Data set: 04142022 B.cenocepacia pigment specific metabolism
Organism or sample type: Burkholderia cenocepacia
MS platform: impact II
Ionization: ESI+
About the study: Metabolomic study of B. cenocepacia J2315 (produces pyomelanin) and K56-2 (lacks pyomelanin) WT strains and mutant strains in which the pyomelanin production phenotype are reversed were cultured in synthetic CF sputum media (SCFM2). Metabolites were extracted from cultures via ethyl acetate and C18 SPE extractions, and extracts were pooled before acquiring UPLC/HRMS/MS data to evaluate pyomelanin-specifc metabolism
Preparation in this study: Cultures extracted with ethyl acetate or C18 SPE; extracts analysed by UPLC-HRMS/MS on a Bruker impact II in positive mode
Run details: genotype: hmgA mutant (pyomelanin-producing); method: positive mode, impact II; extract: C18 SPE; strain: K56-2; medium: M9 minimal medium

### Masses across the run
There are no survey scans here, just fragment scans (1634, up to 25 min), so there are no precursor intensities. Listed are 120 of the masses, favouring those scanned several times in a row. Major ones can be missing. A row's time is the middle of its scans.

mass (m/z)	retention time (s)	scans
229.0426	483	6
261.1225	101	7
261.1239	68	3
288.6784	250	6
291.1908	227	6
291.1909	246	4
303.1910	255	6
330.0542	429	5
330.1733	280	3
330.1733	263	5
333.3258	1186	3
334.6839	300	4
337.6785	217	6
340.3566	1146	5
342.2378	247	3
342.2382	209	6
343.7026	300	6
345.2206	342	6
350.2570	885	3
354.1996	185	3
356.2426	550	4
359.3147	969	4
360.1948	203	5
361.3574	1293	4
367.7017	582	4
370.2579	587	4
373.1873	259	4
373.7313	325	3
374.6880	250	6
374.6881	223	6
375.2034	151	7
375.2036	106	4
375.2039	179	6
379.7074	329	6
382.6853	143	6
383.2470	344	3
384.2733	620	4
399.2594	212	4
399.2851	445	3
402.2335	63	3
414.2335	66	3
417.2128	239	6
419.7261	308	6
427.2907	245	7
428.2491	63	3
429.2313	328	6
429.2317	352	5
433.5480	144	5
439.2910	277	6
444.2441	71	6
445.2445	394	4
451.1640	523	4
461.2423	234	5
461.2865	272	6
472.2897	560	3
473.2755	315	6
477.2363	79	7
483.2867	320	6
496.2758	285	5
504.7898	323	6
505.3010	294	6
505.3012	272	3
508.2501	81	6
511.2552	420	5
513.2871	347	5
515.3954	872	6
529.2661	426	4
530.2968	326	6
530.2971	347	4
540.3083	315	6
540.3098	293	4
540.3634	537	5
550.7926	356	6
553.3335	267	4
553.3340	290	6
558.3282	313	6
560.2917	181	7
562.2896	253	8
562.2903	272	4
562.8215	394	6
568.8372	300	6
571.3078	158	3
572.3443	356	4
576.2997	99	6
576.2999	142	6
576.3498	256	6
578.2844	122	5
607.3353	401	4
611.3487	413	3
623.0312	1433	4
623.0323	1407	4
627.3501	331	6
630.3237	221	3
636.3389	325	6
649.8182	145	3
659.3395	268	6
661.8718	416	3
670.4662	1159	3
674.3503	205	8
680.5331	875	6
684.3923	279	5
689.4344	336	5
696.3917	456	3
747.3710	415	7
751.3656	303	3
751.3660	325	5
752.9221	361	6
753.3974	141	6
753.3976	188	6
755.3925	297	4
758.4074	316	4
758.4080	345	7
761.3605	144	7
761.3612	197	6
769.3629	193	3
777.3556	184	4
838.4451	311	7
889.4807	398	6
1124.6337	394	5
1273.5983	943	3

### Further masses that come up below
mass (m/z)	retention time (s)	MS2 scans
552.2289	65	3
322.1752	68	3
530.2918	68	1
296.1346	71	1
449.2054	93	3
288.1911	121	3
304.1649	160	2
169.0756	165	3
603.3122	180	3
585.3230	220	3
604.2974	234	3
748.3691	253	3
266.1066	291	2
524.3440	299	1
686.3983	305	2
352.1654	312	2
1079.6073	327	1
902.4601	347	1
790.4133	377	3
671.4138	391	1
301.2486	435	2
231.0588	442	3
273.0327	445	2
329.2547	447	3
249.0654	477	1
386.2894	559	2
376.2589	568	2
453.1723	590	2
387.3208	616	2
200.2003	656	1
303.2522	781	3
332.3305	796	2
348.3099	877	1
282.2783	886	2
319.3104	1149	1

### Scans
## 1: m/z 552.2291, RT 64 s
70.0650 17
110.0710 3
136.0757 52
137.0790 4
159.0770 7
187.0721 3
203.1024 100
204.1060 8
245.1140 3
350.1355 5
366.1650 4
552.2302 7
[M+H]+ of C24H33N5O10; a weak lead is CC(NC(=O)C(N)CC(=O)O)C(=O)NC(Cc1ccc(O)cc1)C(=O)N1CCCC1C(=O)NC(CO)C(=O)O or something close to it.
Chance of each structure for C24H33N5O10 [M+H]+: CC(NC(=O)C(N)CC(=O)O)C(=O)NC(Cc1ccc(O)cc1)C(=O)N1CCCC1C(=O)NC(CO)C(=O)O, p=0.24; NCC(=O)NC(CCC(=O)O)C(=O)NC(Cc1ccc(O)cc1)C(=O)N1CCCC1C(=O)NC(CO)C(=O)O (in silico), p=0.03; other, p=0.73
Peaks: m/z 552.2302 precursor; m/z 366.1650 C17H24N3O6+; m/z 350.1355 C16H20N3O6+; m/z 203.1024 C8H15N2O4+; m/z 159.0770 C6H11N2O3+; m/z 136.0757 C8H10NO+; m/z 70.0650 C4H8N+

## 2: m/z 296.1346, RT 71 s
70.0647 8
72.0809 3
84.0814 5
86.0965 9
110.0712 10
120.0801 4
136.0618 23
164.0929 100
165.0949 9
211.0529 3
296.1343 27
[M+H]+ of C12H17N5O4; a weak lead is N6,N6-Dimethyladenosine, CN(C)c1ncnc2c1ncn2C1OC(CO)C(O)C1O or something close to it. Likely class: Purine nucleosides.
Peaks: m/z 296.1343 precursor; m/z 164.0929 C7H10N5+; m/z 136.0618 C5H6N5+; m/z 120.0801 C8H10N+; m/z 110.0712 C5H8N3+; m/z 86.0965 C5H12N+; m/z 84.0814 C5H10N+; m/z 70.0647 C4H8N+

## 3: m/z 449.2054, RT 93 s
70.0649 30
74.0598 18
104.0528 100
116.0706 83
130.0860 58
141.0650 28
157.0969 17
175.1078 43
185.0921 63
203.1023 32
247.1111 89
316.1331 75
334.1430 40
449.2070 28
[M+H]+ of C18H32N4O7S; a weak lead is CSCCC(NC(=O)C(NC(=O)C(N)C(C)O)C(C)O)C(=O)N1CCCC1C(=O)O or something close to it.
Peaks: m/z 449.2070 precursor; m/z 334.1430 C13H24N3O5S+; m/z 316.1331 C13H22N3O4S+; m/z 247.1111 C10H19N2O3S+; m/z 203.1023 C8H15N2O4+; m/z 185.0921 C8H13N2O3+; m/z 175.1078 C7H15N2O3+; m/z 157.0969 C7H13N2O2+; m/z 141.0650 C6H9N2O2+; m/z 130.0860 C6H12NO2+; m/z 116.0706 C5H10NO2+; m/z 104.0528 C4H10NS+; m/z 74.0598 C3H8NO+; m/z 70.0649 C4H8N+

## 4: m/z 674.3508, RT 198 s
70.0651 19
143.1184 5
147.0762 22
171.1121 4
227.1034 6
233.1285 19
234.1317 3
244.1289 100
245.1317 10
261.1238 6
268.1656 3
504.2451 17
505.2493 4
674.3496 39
[M+H]+ of C32H47N7O9; a weak lead is CC(N)C(=O)NC(C(=O)N1CCCC1C(=O)NC(Cc1ccc(O)cc1)C(=O)N1CCCC1C(=O)NC(CCC(N)=O)C(=O)O)C(C)C or something close to it. Likely class: Carboxylic acids and derivatives.
Peaks: m/z 674.3496 precursor; m/z 504.2451 C24H34N5O7+; m/z 261.1238 C14H17N2O3+; m/z 233.1285 C13H17N2O2+; m/z 147.0762 C5H11N2O3+; m/z 143.1184 C7H15N2O+; m/z 70.0651 C4H8N+

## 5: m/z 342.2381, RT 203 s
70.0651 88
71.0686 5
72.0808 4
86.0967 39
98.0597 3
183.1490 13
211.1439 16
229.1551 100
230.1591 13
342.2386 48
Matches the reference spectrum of diprotin A. Formula C17H31N3O4, ion [M+H]+, structure CCC(C)C(N)C(=O)N1CCCC1C(=O)NC(C(=O)O)C(C)CC. Isomers are not excluded.
Peaks: m/z 342.2386 precursor; m/z 229.1551 C11H21N2O3+; m/z 211.1439 C11H19N2O2+; m/z 183.1490 C10H19N2O+; m/z 98.0597 C5H8NO+; m/z 86.0967 C5H12N+; m/z 72.0808 C4H10N+; m/z 70.0651 C4H8N+

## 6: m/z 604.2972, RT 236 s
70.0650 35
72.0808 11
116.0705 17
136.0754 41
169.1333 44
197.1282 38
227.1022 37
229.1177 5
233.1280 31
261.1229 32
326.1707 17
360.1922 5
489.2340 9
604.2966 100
Likely beta-casochemotide-1, CC(C)C(NC(=O)C1CCCN1C(=O)C(N)Cc1ccc(O)cc1)C(=O)NC(CCC(=O)O)C(=O)N1CCCC1C(=O)O or a close isomer (C29H41N5O9, [M+H]+). Likely class: Polypeptides.
Peaks: m/z 604.2966 precursor; m/z 489.2340 C24H33N4O7+; m/z 360.1922 C19H26N3O4+; m/z 326.1707 C15H24N3O5+; m/z 261.1229 C14H17N2O3+; m/z 233.1280 C13H17N2O2+; m/z 229.1177 C10H17N2O4+; m/z 227.1022 C10H15N2O4+; m/z 197.1282 C10H17N2O2+; m/z 169.1333 C9H17N2O+; m/z 136.0754 C8H10NO+; m/z 116.0705 C5H10NO2+; m/z 72.0808 C4H10N+; m/z 70.0650 C4H8N+

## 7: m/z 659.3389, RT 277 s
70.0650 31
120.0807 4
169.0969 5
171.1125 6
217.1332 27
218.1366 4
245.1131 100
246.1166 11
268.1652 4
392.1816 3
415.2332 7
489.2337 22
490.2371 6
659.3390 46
Likely CC(NC(=O)C(N)C(C)C)C(=O)N1CCCC1C(=O)NC(Cc1ccccc1)C(=O)N1CCCC1C(=O)NC(CCC(=O)O)C(=O)O or a close isomer (C32H46N6O9, [M+H]+). Likely class: Carboxylic acids and derivatives.
Peaks: m/z 659.3390 precursor; m/z 489.2337 C24H33N4O7+; m/z 268.1652 C13H22N3O3+; m/z 217.1332 C13H17N2O+; m/z 171.1125 C8H15N2O2+; m/z 169.0969 C8H13N2O2+; m/z 70.0650 C4H8N+

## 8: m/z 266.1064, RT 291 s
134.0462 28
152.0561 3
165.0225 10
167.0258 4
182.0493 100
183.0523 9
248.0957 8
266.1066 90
Likely CSc1nc(NCC=C(C)CO)c2[nH]cnc2n1 (C11H15N5OS, [M+H]+).
Chance of each structure for C11H15N5OS [M+H]+: CSc1nc(NCC=C(C)CO)c2[nH]cnc2n1, p=0.73; other, p=0.27
Peaks: m/z 266.1066 precursor; m/z 248.0957 C11H14N5S+ (H2O lost); m/z 182.0493 C6H8N5S+ (piece *Nc1nc(SC)nc2nc[nH]c12); m/z 165.0225 C6H5N4S+ (piece *c1nc(SC)nc2nc[nH]c12); m/z 134.0462 C5H4N5+

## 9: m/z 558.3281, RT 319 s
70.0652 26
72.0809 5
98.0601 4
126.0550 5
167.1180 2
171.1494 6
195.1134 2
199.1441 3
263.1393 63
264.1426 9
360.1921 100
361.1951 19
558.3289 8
Likely CC(C)C(N)C(=O)NC(C(=O)N1CCCC1C(=O)N1CCCC1C(=O)NC(Cc1ccccc1)C(=O)O)C(C)C or a close isomer (C29H43N5O6, [M+H]+).
Peaks: m/z 558.3289 precursor; m/z 360.1921 C19H26N3O4+; m/z 263.1393 C14H19N2O3+; m/z 171.1494 C9H19N2O+; m/z 126.0550 C6H8NO2+; m/z 72.0809 C4H10N+; m/z 70.0652 C4H8N+

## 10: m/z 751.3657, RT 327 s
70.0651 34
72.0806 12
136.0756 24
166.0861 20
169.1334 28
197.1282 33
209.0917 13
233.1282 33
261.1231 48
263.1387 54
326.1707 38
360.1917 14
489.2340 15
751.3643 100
Likely CC(C)C(NC(=O)C1CCCN1C(=O)C(N)Cc1ccc(O)cc1)C(=O)NC(CCC(=O)O)C(=O)N1CCCC1C(=O)NC(Cc1ccccc1)C(=O)O or a close isomer (C38H50N6O10, [M+H]+).
Peaks: m/z 751.3643 precursor; m/z 489.2340 C24H33N4O7+; m/z 360.1917 C19H26N3O4+; m/z 326.1707 C15H24N3O5+; m/z 263.1387 C14H19N2O3+; m/z 261.1231 C14H17N2O3+; m/z 233.1282 C13H17N2O2+; m/z 209.0917 C10H13N2O3+; m/z 197.1282 C10H17N2O2+; m/z 169.1334 C9H17N2O+; m/z 166.0861 C9H12NO2+; m/z 136.0756 C8H10NO+; m/z 72.0806 C4H10N+; m/z 70.0651 C4H8N+

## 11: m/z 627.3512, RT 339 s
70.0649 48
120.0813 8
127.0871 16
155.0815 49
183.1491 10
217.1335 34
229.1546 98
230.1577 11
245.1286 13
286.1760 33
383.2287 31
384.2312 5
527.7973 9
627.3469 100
Likely Isoleucine, L-prolyl-phenylalanyl-prolylglycyl-prolyl-, CCC(C)C(NC(=O)C1CCCN1C(=O)CNC(=O)C1CCCN1C(=O)C(Cc1ccccc1)NC(=O)C1CCCN1)C(=O)O or a close isomer (C32H46N6O7, [M+H]+). Likely class: Polypeptides.
Peaks: m/z 627.3469 precursor; m/z 383.2287 C18H31N4O5+; m/z 286.1760 C13H24N3O4+; m/z 245.1286 C14H17N2O2+; m/z 229.1546 C11H21N2O3+; m/z 217.1335 C13H17N2O+; m/z 183.1491 C10H19N2O+; m/z 155.0815 C7H11N2O2+; m/z 127.0871 C6H11N2O+; m/z 120.0813 C8H10N+; m/z 70.0649 C4H8N+

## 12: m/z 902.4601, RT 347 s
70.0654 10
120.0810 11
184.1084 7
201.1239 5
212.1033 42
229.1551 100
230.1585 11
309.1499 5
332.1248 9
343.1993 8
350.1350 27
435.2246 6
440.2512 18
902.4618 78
[M+H]+ of C42H63N9O13; a weak lead is CCC(C)C(NC(=O)C1CCCN1C(=O)C(CC(N)=O)NC(=O)C1CCCN1C(=O)C(NC(=O)C(CC(=O)O)NC(=O)C(CO)NC(=O)C(N)Cc1ccccc1)C(C)CC)C(=O)O or something close to it.
Chance of each structure for C42H63N9O13 [M+H]+: CCC(C)C(NC(=O)C1CCCN1C(=O)C(CC(N)=O)NC(=O)C1CCCN1C(=O)C(NC(=O)C(CC(=O)O)NC(=O)C(CO)NC(=O)C(N)Cc1ccccc1)C(C)CC)C(=O)O, p=0.15; other, p=0.85
Peaks: m/z 902.4618 precursor; m/z 229.1551 C11H21N2O3+; m/z 212.1033 C9H14N3O3+; m/z 201.1239 C9H17N2O3+; m/z 184.1084 C8H14N3O2+; m/z 120.0810 C8H10N+; m/z 70.0654 C4H8N+

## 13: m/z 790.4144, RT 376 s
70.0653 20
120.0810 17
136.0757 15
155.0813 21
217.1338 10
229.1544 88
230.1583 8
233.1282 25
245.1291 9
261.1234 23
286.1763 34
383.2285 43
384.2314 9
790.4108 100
Likely CCC(C)C(NC(=O)C1CCCN1C(=O)CNC(=O)C1CCCN1C(=O)C(Cc1ccccc1)NC(=O)C1CCCN1C(=O)C(N)Cc1ccc(O)cc1)C(=O)O or a close isomer (C41H55N7O9, [M+H]+).
Peaks: m/z 790.4108 precursor; m/z 261.1234 C14H17N2O3+; m/z 245.1291 C14H17N2O2+; m/z 233.1282 C13H17N2O2+; m/z 229.1544 C11H21N2O3+; m/z 217.1338 C13H17N2O+; m/z 155.0813 C7H11N2O2+; m/z 136.0757 C8H10NO+; m/z 120.0810 C8H10N+; m/z 70.0653 C4H8N+

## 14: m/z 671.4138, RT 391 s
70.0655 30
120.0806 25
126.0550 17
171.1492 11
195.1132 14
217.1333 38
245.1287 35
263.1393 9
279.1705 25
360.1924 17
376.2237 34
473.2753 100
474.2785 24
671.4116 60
[M+H]+ of C35H54N6O7; a weak lead is CC(C)CC(NC(=O)C(Cc1ccccc1)NC(=O)C1CCCN1C(=O)C1CCCN1C(=O)C(NC(=O)C(N)C(C)C)C(C)C)C(=O)O or something close to it. Likely class: Polypeptides.
Peaks: m/z 671.4116 precursor; m/z 473.2753 C25H37N4O5+; m/z 376.2237 C20H30N3O4+; m/z 360.1924 C19H26N3O4+; m/z 279.1705 C15H23N2O3+; m/z 263.1393 C14H19N2O3+; m/z 245.1287 C14H17N2O2+; m/z 217.1333 C13H17N2O+; m/z 195.1132 C10H15N2O2+; m/z 171.1492 C9H19N2O+; m/z 126.0550 C6H8NO2+; m/z 120.0806 C8H10N+; m/z 70.0655 C4H8N+

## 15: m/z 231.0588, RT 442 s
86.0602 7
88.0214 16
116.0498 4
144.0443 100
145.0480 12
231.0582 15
[M+H]+ of C12H10N2OS; best candidate, uncertain: 3-(4,5-dihydro-1,3-thiazole-2-carbonyl)-1H-indole, O=C(C1=NCCS1)c1c[nH]c2ccccc12. Likely class: Indoles and derivatives.
Chance of each structure for C12H10N2OS [M+H]+: 3-(4,5-dihydro-1,3-thiazole-2-carbonyl)-1H-indole, O=C(C1=NCCS1)c1c[nH]c2ccccc12, p=0.56; other, p=0.44
Peaks: m/z 231.0582 precursor; m/z 144.0443 C9H6NO+ (C3H5NS lost); m/z 88.0214 C3H6NS+

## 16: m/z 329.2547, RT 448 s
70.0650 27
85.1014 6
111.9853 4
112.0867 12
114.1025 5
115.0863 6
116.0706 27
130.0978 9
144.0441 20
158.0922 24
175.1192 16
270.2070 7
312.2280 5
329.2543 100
[M+H]+ of C16H32N4O3. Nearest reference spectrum C10:0 N-Acyl Arginine, CCCCCCCCCC(=O)NC(CCCN=C(N)N)C(=O)O; the fit is partial, so an isomer is as likely.
Peaks: m/z 329.2543 precursor; m/z 312.2280 C16H30N3O3+ (NH3 lost); m/z 270.2070 C15H28NO3+ (CH5N3 lost); m/z 175.1192 C6H15N4O2+; m/z 158.0922 C6H12N3O2+; m/z 130.0978 C5H12N3O+; m/z 116.0706 C5H10NO2+; m/z 115.0863 C5H11N2O+; m/z 114.1025 C5H12N3+; m/z 112.0867 C5H10N3+; m/z 85.1014 C6H13+; m/z 70.0650 C4H8N+

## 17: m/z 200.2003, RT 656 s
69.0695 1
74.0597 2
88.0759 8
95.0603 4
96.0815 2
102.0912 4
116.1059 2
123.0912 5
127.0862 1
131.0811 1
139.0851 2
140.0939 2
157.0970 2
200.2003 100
Likely Dodecanamide, CCCCCCCCCCCC(N)=O or a close isomer (C12H25NO, [M+H]+).
Peaks: m/z 200.2003 precursor; m/z 116.1059 C6H14NO+ (C6H12 lost); m/z 102.0912 C5H12NO+ (C7H14 lost); m/z 96.0815 C6H10N+; m/z 88.0759 C4H10NO+; m/z 74.0597 C3H8NO+; m/z 69.0695 C5H9+

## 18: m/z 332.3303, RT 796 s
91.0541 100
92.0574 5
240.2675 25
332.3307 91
[M]+ of C23H42N: Benzyl-dimethyl-tetradecylammonium, CCCCCCCCCCCCCC[N+](C)(C)Cc1ccccc1, or an isomer much like it. Likely class: Benzene and substituted derivatives.
Peaks: m/z 332.3307 precursor; m/z 240.2675 C16H34N+ (C7H8 lost); m/z 91.0541 C7H7+

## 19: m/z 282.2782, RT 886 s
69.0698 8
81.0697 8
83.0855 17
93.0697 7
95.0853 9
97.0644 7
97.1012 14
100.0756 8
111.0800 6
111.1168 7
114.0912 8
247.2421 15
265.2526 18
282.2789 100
Lipid FA 18:1 amide (C18H35NO, [M+H]+), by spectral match.
Peaks: m/z 282.2789 precursor; m/z 265.2526 C18H33O+ (NH3 lost); m/z 247.2421 C18H31+ (H2O + NH3 lost); m/z 114.0912 C6H12NO+; m/z 111.1168 C8H15+; m/z 111.0800 C7H11O+; m/z 100.0756 C5H10NO+; m/z 97.1012 C7H13+; m/z 97.0644 C6H9O+; m/z 95.0853 C7H11+; m/z 93.0697 C7H9+; m/z 83.0855 C6H11+; m/z 81.0697 C6H9+

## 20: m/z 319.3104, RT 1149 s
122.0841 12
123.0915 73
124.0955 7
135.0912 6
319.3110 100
Likely N,N-dimethyl-1-tetradecylpyridin-1-ium-4-amine, CCCCCCCCCCCCCC[n+]1ccc(N(C)C)cc1 or a close isomer (C21H39N2, [M]+).
Peaks: m/z 319.3110 precursor; m/z 135.0912 C8H11N2+; m/z 123.0915 C7H11N2+; m/z 122.0841 C7H10N2+•

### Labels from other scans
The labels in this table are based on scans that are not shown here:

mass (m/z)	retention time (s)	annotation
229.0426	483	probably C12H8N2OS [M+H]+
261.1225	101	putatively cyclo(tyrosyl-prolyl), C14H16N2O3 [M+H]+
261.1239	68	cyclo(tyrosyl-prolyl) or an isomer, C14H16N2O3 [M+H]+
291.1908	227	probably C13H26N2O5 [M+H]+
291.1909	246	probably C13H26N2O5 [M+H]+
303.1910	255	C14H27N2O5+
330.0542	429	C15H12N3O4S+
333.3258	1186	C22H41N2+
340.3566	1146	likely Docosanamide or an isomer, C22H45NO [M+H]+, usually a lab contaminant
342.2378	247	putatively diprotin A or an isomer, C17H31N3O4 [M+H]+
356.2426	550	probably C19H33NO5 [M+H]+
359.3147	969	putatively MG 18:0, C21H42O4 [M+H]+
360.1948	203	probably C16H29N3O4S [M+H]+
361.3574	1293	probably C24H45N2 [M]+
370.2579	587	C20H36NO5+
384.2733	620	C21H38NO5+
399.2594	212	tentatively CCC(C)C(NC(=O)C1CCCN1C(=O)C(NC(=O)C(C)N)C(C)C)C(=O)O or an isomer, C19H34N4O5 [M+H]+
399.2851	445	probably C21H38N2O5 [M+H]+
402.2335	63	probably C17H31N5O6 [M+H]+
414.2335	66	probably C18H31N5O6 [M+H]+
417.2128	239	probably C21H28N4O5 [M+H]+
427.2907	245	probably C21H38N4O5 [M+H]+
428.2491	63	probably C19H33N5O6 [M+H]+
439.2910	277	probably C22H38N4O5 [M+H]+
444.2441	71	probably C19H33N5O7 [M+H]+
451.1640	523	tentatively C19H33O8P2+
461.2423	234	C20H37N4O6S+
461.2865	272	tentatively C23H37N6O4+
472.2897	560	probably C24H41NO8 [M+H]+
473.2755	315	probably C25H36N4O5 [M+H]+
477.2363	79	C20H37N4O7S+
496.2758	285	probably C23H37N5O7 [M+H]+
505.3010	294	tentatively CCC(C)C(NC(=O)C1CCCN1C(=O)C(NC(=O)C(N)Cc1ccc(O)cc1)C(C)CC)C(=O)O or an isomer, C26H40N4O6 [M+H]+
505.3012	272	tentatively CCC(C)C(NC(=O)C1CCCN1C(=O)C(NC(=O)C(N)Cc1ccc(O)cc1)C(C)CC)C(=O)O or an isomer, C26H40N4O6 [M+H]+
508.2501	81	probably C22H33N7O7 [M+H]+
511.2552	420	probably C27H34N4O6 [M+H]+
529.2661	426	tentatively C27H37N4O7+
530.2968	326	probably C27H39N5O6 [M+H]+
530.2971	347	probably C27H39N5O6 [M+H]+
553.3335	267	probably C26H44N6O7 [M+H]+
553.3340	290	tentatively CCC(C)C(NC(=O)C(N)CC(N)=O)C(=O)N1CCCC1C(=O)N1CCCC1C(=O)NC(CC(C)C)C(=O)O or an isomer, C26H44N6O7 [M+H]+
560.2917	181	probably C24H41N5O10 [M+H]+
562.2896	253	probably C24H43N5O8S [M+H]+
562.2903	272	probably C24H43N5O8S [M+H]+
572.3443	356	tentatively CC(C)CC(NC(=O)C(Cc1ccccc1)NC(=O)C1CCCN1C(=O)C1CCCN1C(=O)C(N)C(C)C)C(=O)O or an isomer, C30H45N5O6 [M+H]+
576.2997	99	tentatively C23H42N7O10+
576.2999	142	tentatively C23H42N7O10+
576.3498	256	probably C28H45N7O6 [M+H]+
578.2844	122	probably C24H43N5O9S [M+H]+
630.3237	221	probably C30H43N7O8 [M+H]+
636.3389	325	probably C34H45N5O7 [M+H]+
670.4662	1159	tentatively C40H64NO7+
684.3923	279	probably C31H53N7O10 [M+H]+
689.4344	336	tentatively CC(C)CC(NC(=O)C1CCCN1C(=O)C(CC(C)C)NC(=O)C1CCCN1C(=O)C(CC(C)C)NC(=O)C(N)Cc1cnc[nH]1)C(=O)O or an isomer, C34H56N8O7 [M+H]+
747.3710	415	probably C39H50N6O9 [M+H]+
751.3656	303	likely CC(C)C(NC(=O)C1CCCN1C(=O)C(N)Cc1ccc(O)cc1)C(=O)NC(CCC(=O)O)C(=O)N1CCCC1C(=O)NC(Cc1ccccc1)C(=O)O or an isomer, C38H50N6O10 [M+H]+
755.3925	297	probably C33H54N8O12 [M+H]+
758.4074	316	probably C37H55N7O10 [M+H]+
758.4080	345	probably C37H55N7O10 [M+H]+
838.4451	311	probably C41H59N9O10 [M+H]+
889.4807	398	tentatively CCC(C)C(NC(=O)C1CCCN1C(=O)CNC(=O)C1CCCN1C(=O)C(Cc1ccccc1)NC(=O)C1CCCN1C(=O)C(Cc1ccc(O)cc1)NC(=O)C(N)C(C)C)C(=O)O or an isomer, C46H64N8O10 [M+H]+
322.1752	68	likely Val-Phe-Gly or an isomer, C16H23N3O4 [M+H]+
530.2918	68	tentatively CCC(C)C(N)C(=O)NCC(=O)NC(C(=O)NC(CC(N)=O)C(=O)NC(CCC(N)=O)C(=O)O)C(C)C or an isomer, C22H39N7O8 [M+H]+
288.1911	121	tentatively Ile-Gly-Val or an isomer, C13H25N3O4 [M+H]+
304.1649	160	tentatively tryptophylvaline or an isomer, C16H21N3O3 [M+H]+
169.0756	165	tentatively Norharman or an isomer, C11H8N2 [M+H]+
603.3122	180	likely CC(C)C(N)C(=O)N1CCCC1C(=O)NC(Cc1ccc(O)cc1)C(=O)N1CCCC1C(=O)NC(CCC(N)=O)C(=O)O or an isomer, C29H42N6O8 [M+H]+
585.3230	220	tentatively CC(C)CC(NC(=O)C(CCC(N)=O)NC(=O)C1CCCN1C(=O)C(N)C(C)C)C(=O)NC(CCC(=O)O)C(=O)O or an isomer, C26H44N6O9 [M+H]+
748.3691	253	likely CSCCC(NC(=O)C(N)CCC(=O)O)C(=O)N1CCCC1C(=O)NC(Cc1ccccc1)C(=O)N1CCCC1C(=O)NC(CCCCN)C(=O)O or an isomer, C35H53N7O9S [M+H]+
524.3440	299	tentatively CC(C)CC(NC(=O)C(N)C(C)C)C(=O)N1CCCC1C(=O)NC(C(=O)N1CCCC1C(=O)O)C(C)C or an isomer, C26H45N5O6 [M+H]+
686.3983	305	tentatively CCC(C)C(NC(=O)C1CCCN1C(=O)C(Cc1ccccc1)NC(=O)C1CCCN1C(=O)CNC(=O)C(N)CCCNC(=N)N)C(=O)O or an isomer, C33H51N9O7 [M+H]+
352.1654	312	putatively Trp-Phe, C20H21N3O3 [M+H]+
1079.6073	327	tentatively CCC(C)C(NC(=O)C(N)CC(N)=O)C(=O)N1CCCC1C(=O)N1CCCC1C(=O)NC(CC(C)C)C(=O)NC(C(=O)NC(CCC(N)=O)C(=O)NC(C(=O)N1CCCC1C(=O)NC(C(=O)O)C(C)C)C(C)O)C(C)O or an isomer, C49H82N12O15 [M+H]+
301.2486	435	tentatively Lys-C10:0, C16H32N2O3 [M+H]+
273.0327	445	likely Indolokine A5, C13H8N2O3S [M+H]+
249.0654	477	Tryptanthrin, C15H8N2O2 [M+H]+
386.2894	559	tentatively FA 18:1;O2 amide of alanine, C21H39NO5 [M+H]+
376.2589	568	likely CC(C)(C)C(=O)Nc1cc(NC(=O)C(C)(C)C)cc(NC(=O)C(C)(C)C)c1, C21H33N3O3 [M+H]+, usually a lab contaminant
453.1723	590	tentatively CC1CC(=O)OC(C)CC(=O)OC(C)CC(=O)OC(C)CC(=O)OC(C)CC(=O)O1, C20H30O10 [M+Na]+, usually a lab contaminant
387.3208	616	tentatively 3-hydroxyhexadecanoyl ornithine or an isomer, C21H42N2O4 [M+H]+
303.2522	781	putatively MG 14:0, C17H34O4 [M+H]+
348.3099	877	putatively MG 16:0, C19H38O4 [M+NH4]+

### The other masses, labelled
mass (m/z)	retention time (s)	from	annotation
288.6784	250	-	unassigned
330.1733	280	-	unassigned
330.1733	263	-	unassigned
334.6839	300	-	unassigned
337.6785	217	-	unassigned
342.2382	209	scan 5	putatively diprotin A or an isomer, C17H31N3O4 [M+H]+
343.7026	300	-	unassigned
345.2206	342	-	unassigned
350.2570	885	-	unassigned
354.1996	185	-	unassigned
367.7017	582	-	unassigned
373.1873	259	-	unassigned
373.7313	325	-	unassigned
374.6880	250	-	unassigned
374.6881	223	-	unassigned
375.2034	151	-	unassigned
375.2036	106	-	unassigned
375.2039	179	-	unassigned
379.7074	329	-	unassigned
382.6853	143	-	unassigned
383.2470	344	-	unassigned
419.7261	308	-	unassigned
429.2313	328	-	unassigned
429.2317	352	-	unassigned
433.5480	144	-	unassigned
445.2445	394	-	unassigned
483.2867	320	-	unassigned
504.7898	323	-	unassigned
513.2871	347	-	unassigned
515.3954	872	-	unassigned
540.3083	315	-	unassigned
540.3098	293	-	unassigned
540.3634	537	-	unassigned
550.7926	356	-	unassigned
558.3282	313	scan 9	likely CC(C)C(N)C(=O)NC(C(=O)N1CCCC1C(=O)N1CCCC1C(=O)NC(Cc1ccccc1)C(=O)O)C(C)C or an isomer, C29H43N5O6 [M+H]+
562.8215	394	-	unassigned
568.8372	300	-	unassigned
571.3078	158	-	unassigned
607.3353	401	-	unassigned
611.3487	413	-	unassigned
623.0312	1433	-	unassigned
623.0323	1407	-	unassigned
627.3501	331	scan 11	likely Isoleucine, L-prolyl-phenylalanyl-prolylglycyl-prolyl- or an isomer, C32H46N6O7 [M+H]+
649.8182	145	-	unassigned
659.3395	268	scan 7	likely CC(NC(=O)C(N)C(C)C)C(=O)N1CCCC1C(=O)NC(Cc1ccccc1)C(=O)N1CCCC1C(=O)NC(CCC(=O)O)C(=O)O or an isomer, C32H46N6O9 [M+H]+
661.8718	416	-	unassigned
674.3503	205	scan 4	tentatively CC(N)C(=O)NC(C(=O)N1CCCC1C(=O)NC(Cc1ccc(O)cc1)C(=O)N1CCCC1C(=O)NC(CCC(N)=O)C(=O)O)C(C)C or an isomer, C32H47N7O9 [M+H]+
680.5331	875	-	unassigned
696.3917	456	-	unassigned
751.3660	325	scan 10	likely CC(C)C(NC(=O)C1CCCN1C(=O)C(N)Cc1ccc(O)cc1)C(=O)NC(CCC(=O)O)C(=O)N1CCCC1C(=O)NC(Cc1ccccc1)C(=O)O or an isomer, C38H50N6O10 [M+H]+
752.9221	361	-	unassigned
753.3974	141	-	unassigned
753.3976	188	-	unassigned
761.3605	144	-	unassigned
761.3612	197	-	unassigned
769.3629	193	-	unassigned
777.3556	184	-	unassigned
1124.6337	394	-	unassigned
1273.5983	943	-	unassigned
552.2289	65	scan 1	tentatively CC(NC(=O)C(N)CC(=O)O)C(=O)NC(Cc1ccc(O)cc1)C(=O)N1CCCC1C(=O)NC(CO)C(=O)O or an isomer, C24H33N5O10 [M+H]+
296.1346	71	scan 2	tentatively N6,N6-Dimethyladenosine or an isomer, C12H17N5O4 [M+H]+
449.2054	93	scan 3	tentatively CSCCC(NC(=O)C(NC(=O)C(N)C(C)O)C(C)O)C(=O)N1CCCC1C(=O)O or an isomer, C18H32N4O7S [M+H]+
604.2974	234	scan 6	likely beta-casochemotide-1 or an isomer, C29H41N5O9 [M+H]+
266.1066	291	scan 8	likely CSc1nc(NCC=C(C)CO)c2[nH]cnc2n1, C11H15N5OS [M+H]+
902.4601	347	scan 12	tentatively CCC(C)C(NC(=O)C1CCCN1C(=O)C(CC(N)=O)NC(=O)C1CCCN1C(=O)C(NC(=O)C(CC(=O)O)NC(=O)C(CO)NC(=O)C(N)Cc1ccccc1)C(C)CC)C(=O)O or an isomer, C42H63N9O13 [M+H]+
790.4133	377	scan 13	likely CCC(C)C(NC(=O)C1CCCN1C(=O)CNC(=O)C1CCCN1C(=O)C(Cc1ccccc1)NC(=O)C1CCCN1C(=O)C(N)Cc1ccc(O)cc1)C(=O)O or an isomer, C41H55N7O9 [M+H]+
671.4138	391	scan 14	tentatively CC(C)CC(NC(=O)C(Cc1ccccc1)NC(=O)C1CCCN1C(=O)C1CCCN1C(=O)C(NC(=O)C(N)C(C)C)C(C)C)C(=O)O or an isomer, C35H54N6O7 [M+H]+
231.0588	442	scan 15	tentatively 3-(4,5-dihydro-1,3-thiazole-2-carbonyl)-1H-indole, C12H10N2OS [M+H]+
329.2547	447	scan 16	tentatively C10:0 N-Acyl Arginine or an isomer, C16H32N4O3 [M+H]+
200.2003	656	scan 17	likely Dodecanamide or an isomer, C12H25NO [M+H]+, usually a lab contaminant
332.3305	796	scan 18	Benzyl-dimethyl-tetradecylammonium or an isomer, C23H42N [M]+, usually a lab contaminant
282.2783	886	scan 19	putatively FA 18:1 amide, C18H35NO [M+H]+, usually a lab contaminant
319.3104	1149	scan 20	likely N,N-dimethyl-1-tetradecylpyridin-1-ium-4-amine or an isomer, C21H39N2 [M]+, usually a lab contaminant

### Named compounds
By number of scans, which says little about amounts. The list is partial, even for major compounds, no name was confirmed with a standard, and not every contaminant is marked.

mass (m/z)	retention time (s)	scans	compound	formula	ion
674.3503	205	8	tentatively CC(N)C(=O)NC(C(=O)N1CCCC1C(=O)NC(Cc1ccc(O)cc1)C(=O)N1CCCC1C(=O)NC(CCC(N)=O)C(=O)O)C(C)C or an isomer	C32H47N7O9	[M+H]+
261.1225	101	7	putatively cyclo(tyrosyl-prolyl)	C14H16N2O3	[M+H]+
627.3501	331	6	likely Isoleucine, L-prolyl-phenylalanyl-prolylglycyl-prolyl- or an isomer	C32H46N6O7	[M+H]+
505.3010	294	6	tentatively CCC(C)C(NC(=O)C1CCCN1C(=O)C(NC(=O)C(N)Cc1ccc(O)cc1)C(C)CC)C(=O)O or an isomer	C26H40N4O6	[M+H]+
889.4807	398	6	tentatively CCC(C)C(NC(=O)C1CCCN1C(=O)CNC(=O)C1CCCN1C(=O)C(Cc1ccccc1)NC(=O)C1CCCN1C(=O)C(Cc1ccc(O)cc1)NC(=O)C(N)C(C)C)C(=O)O or an isomer	C46H64N8O10	[M+H]+
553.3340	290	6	tentatively CCC(C)C(NC(=O)C(N)CC(N)=O)C(=O)N1CCCC1C(=O)N1CCCC1C(=O)NC(CC(C)C)C(=O)O or an isomer	C26H44N6O7	[M+H]+
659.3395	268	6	likely CC(NC(=O)C(N)C(C)C)C(=O)N1CCCC1C(=O)NC(Cc1ccccc1)C(=O)N1CCCC1C(=O)NC(CCC(=O)O)C(=O)O or an isomer	C32H46N6O9	[M+H]+
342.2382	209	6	putatively diprotin A or an isomer	C17H31N3O4	[M+H]+
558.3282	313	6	likely CC(C)C(N)C(=O)NC(C(=O)N1CCCC1C(=O)N1CCCC1C(=O)NC(Cc1ccccc1)C(=O)O)C(C)C or an isomer	C29H43N5O6	[M+H]+
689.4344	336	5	tentatively CC(C)CC(NC(=O)C1CCCN1C(=O)C(CC(C)C)NC(=O)C1CCCN1C(=O)C(CC(C)C)NC(=O)C(N)Cc1cnc[nH]1)C(=O)O or an isomer	C34H56N8O7	[M+H]+
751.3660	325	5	likely CC(C)C(NC(=O)C1CCCN1C(=O)C(N)Cc1ccc(O)cc1)C(=O)NC(CCC(=O)O)C(=O)N1CCCC1C(=O)NC(Cc1ccccc1)C(=O)O or an isomer	C38H50N6O10	[M+H]+
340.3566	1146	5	likely Docosanamide or an isomer, usually a lab contaminant	C22H45NO	[M+H]+
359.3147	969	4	putatively MG 18:0	C21H42O4	[M+H]+
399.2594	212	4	tentatively CCC(C)C(NC(=O)C1CCCN1C(=O)C(NC(=O)C(C)N)C(C)C)C(=O)O or an isomer	C19H34N4O5	[M+H]+
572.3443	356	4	tentatively CC(C)CC(NC(=O)C(Cc1ccccc1)NC(=O)C1CCCN1C(=O)C1CCCN1C(=O)C(N)C(C)C)C(=O)O or an isomer	C30H45N5O6	[M+H]+
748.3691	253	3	likely CSCCC(NC(=O)C(N)CCC(=O)O)C(=O)N1CCCC1C(=O)NC(Cc1ccccc1)C(=O)N1CCCC1C(=O)NC(CCCCN)C(=O)O or an isomer	C35H53N7O9S	[M+H]+
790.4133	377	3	likely CCC(C)C(NC(=O)C1CCCN1C(=O)CNC(=O)C1CCCN1C(=O)C(Cc1ccccc1)NC(=O)C1CCCN1C(=O)C(N)Cc1ccc(O)cc1)C(=O)O or an isomer	C41H55N7O9	[M+H]+
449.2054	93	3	tentatively CSCCC(NC(=O)C(NC(=O)C(N)C(C)O)C(C)O)C(=O)N1CCCC1C(=O)O or an isomer	C18H32N4O7S	[M+H]+
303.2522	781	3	putatively MG 14:0	C17H34O4	[M+H]+
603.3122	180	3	likely CC(C)C(N)C(=O)N1CCCC1C(=O)NC(Cc1ccc(O)cc1)C(=O)N1CCCC1C(=O)NC(CCC(N)=O)C(=O)O or an isomer	C29H42N6O8	[M+H]+
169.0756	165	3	tentatively Norharman or an isomer	C11H8N2	[M+H]+
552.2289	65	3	tentatively CC(NC(=O)C(N)CC(=O)O)C(=O)NC(Cc1ccc(O)cc1)C(=O)N1CCCC1C(=O)NC(CO)C(=O)O or an isomer	C24H33N5O10	[M+H]+
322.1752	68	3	likely Val-Phe-Gly or an isomer	C16H23N3O4	[M+H]+
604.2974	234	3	likely beta-casochemotide-1 or an isomer	C29H41N5O9	[M+H]+
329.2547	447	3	tentatively C10:0 N-Acyl Arginine or an isomer	C16H32N4O3	[M+H]+
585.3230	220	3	tentatively CC(C)CC(NC(=O)C(CCC(N)=O)NC(=O)C1CCCN1C(=O)C(N)C(C)C)C(=O)NC(CCC(=O)O)C(=O)O or an isomer	C26H44N6O9	[M+H]+
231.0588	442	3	tentatively 3-(4,5-dihydro-1,3-thiazole-2-carbonyl)-1H-indole	C12H10N2OS	[M+H]+
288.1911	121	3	tentatively Ile-Gly-Val or an isomer	C13H25N3O4	[M+H]+
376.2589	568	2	likely CC(C)(C)C(=O)Nc1cc(NC(=O)C(C)(C)C)cc(NC(=O)C(C)(C)C)c1, usually a lab contaminant	C21H33N3O3	[M+H]+
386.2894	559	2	tentatively FA 18:1;O2 amide of alanine	C21H39NO5	[M+H]+
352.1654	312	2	putatively Trp-Phe	C20H21N3O3	[M+H]+
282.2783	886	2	putatively FA 18:1 amide, usually a lab contaminant	C18H35NO	[M+H]+
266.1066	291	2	likely CSc1nc(NCC=C(C)CO)c2[nH]cnc2n1	C11H15N5OS	[M+H]+
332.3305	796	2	Benzyl-dimethyl-tetradecylammonium or an isomer, usually a lab contaminant	C23H42N	[M]+
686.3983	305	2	tentatively CCC(C)C(NC(=O)C1CCCN1C(=O)C(Cc1ccccc1)NC(=O)C1CCCN1C(=O)CNC(=O)C(N)CCCNC(=N)N)C(=O)O or an isomer	C33H51N9O7	[M+H]+
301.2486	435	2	tentatively Lys-C10:0	C16H32N2O3	[M+H]+
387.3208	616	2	tentatively 3-hydroxyhexadecanoyl ornithine or an isomer	C21H42N2O4	[M+H]+
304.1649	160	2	tentatively tryptophylvaline or an isomer	C16H21N3O3	[M+H]+
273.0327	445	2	likely Indolokine A5	C13H8N2O3S	[M+H]+
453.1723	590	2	tentatively CC1CC(=O)OC(C)CC(=O)OC(C)CC(=O)OC(C)CC(=O)OC(C)CC(=O)O1, usually a lab contaminant	C20H30O10	[M+Na]+
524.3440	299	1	tentatively CC(C)CC(NC(=O)C(N)C(C)C)C(=O)N1CCCC1C(=O)NC(C(=O)N1CCCC1C(=O)O)C(C)C or an isomer	C26H45N5O6	[M+H]+
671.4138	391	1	tentatively CC(C)CC(NC(=O)C(Cc1ccccc1)NC(=O)C1CCCN1C(=O)C1CCCN1C(=O)C(NC(=O)C(N)C(C)C)C(C)C)C(=O)O or an isomer	C35H54N6O7	[M+H]+
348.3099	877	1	putatively MG 16:0	C19H38O4	[M+NH4]+
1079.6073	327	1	tentatively CCC(C)C(NC(=O)C(N)CC(N)=O)C(=O)N1CCCC1C(=O)N1CCCC1C(=O)NC(CC(C)C)C(=O)NC(C(=O)NC(CCC(N)=O)C(=O)NC(C(=O)N1CCCC1C(=O)NC(C(=O)O)C(C)C)C(C)O)C(C)O or an isomer	C49H82N12O15	[M+H]+
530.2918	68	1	tentatively CCC(C)C(N)C(=O)NCC(=O)NC(C(=O)NC(CC(N)=O)C(=O)NC(CCC(N)=O)C(=O)O)C(C)C or an isomer	C22H39N7O8	[M+H]+
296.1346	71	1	tentatively N6,N6-Dimethyladenosine or an isomer	C12H17N5O4	[M+H]+
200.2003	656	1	likely Dodecanamide or an isomer, usually a lab contaminant	C12H25NO	[M+H]+
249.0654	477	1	Tryptanthrin	C15H8N2O2	[M+H]+
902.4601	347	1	tentatively CCC(C)C(NC(=O)C1CCCN1C(=O)C(CC(N)=O)NC(=O)C1CCCN1C(=O)C(NC(=O)C(CC(=O)O)NC(=O)C(CO)NC(=O)C(N)Cc1ccccc1)C(C)CC)C(=O)O or an isomer	C42H63N9O13	[M+H]+
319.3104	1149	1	likely N,N-dimethyl-1-tetradecylpyridin-1-ium-4-amine or an isomer, usually a lab contaminant	C21H39N2	[M]+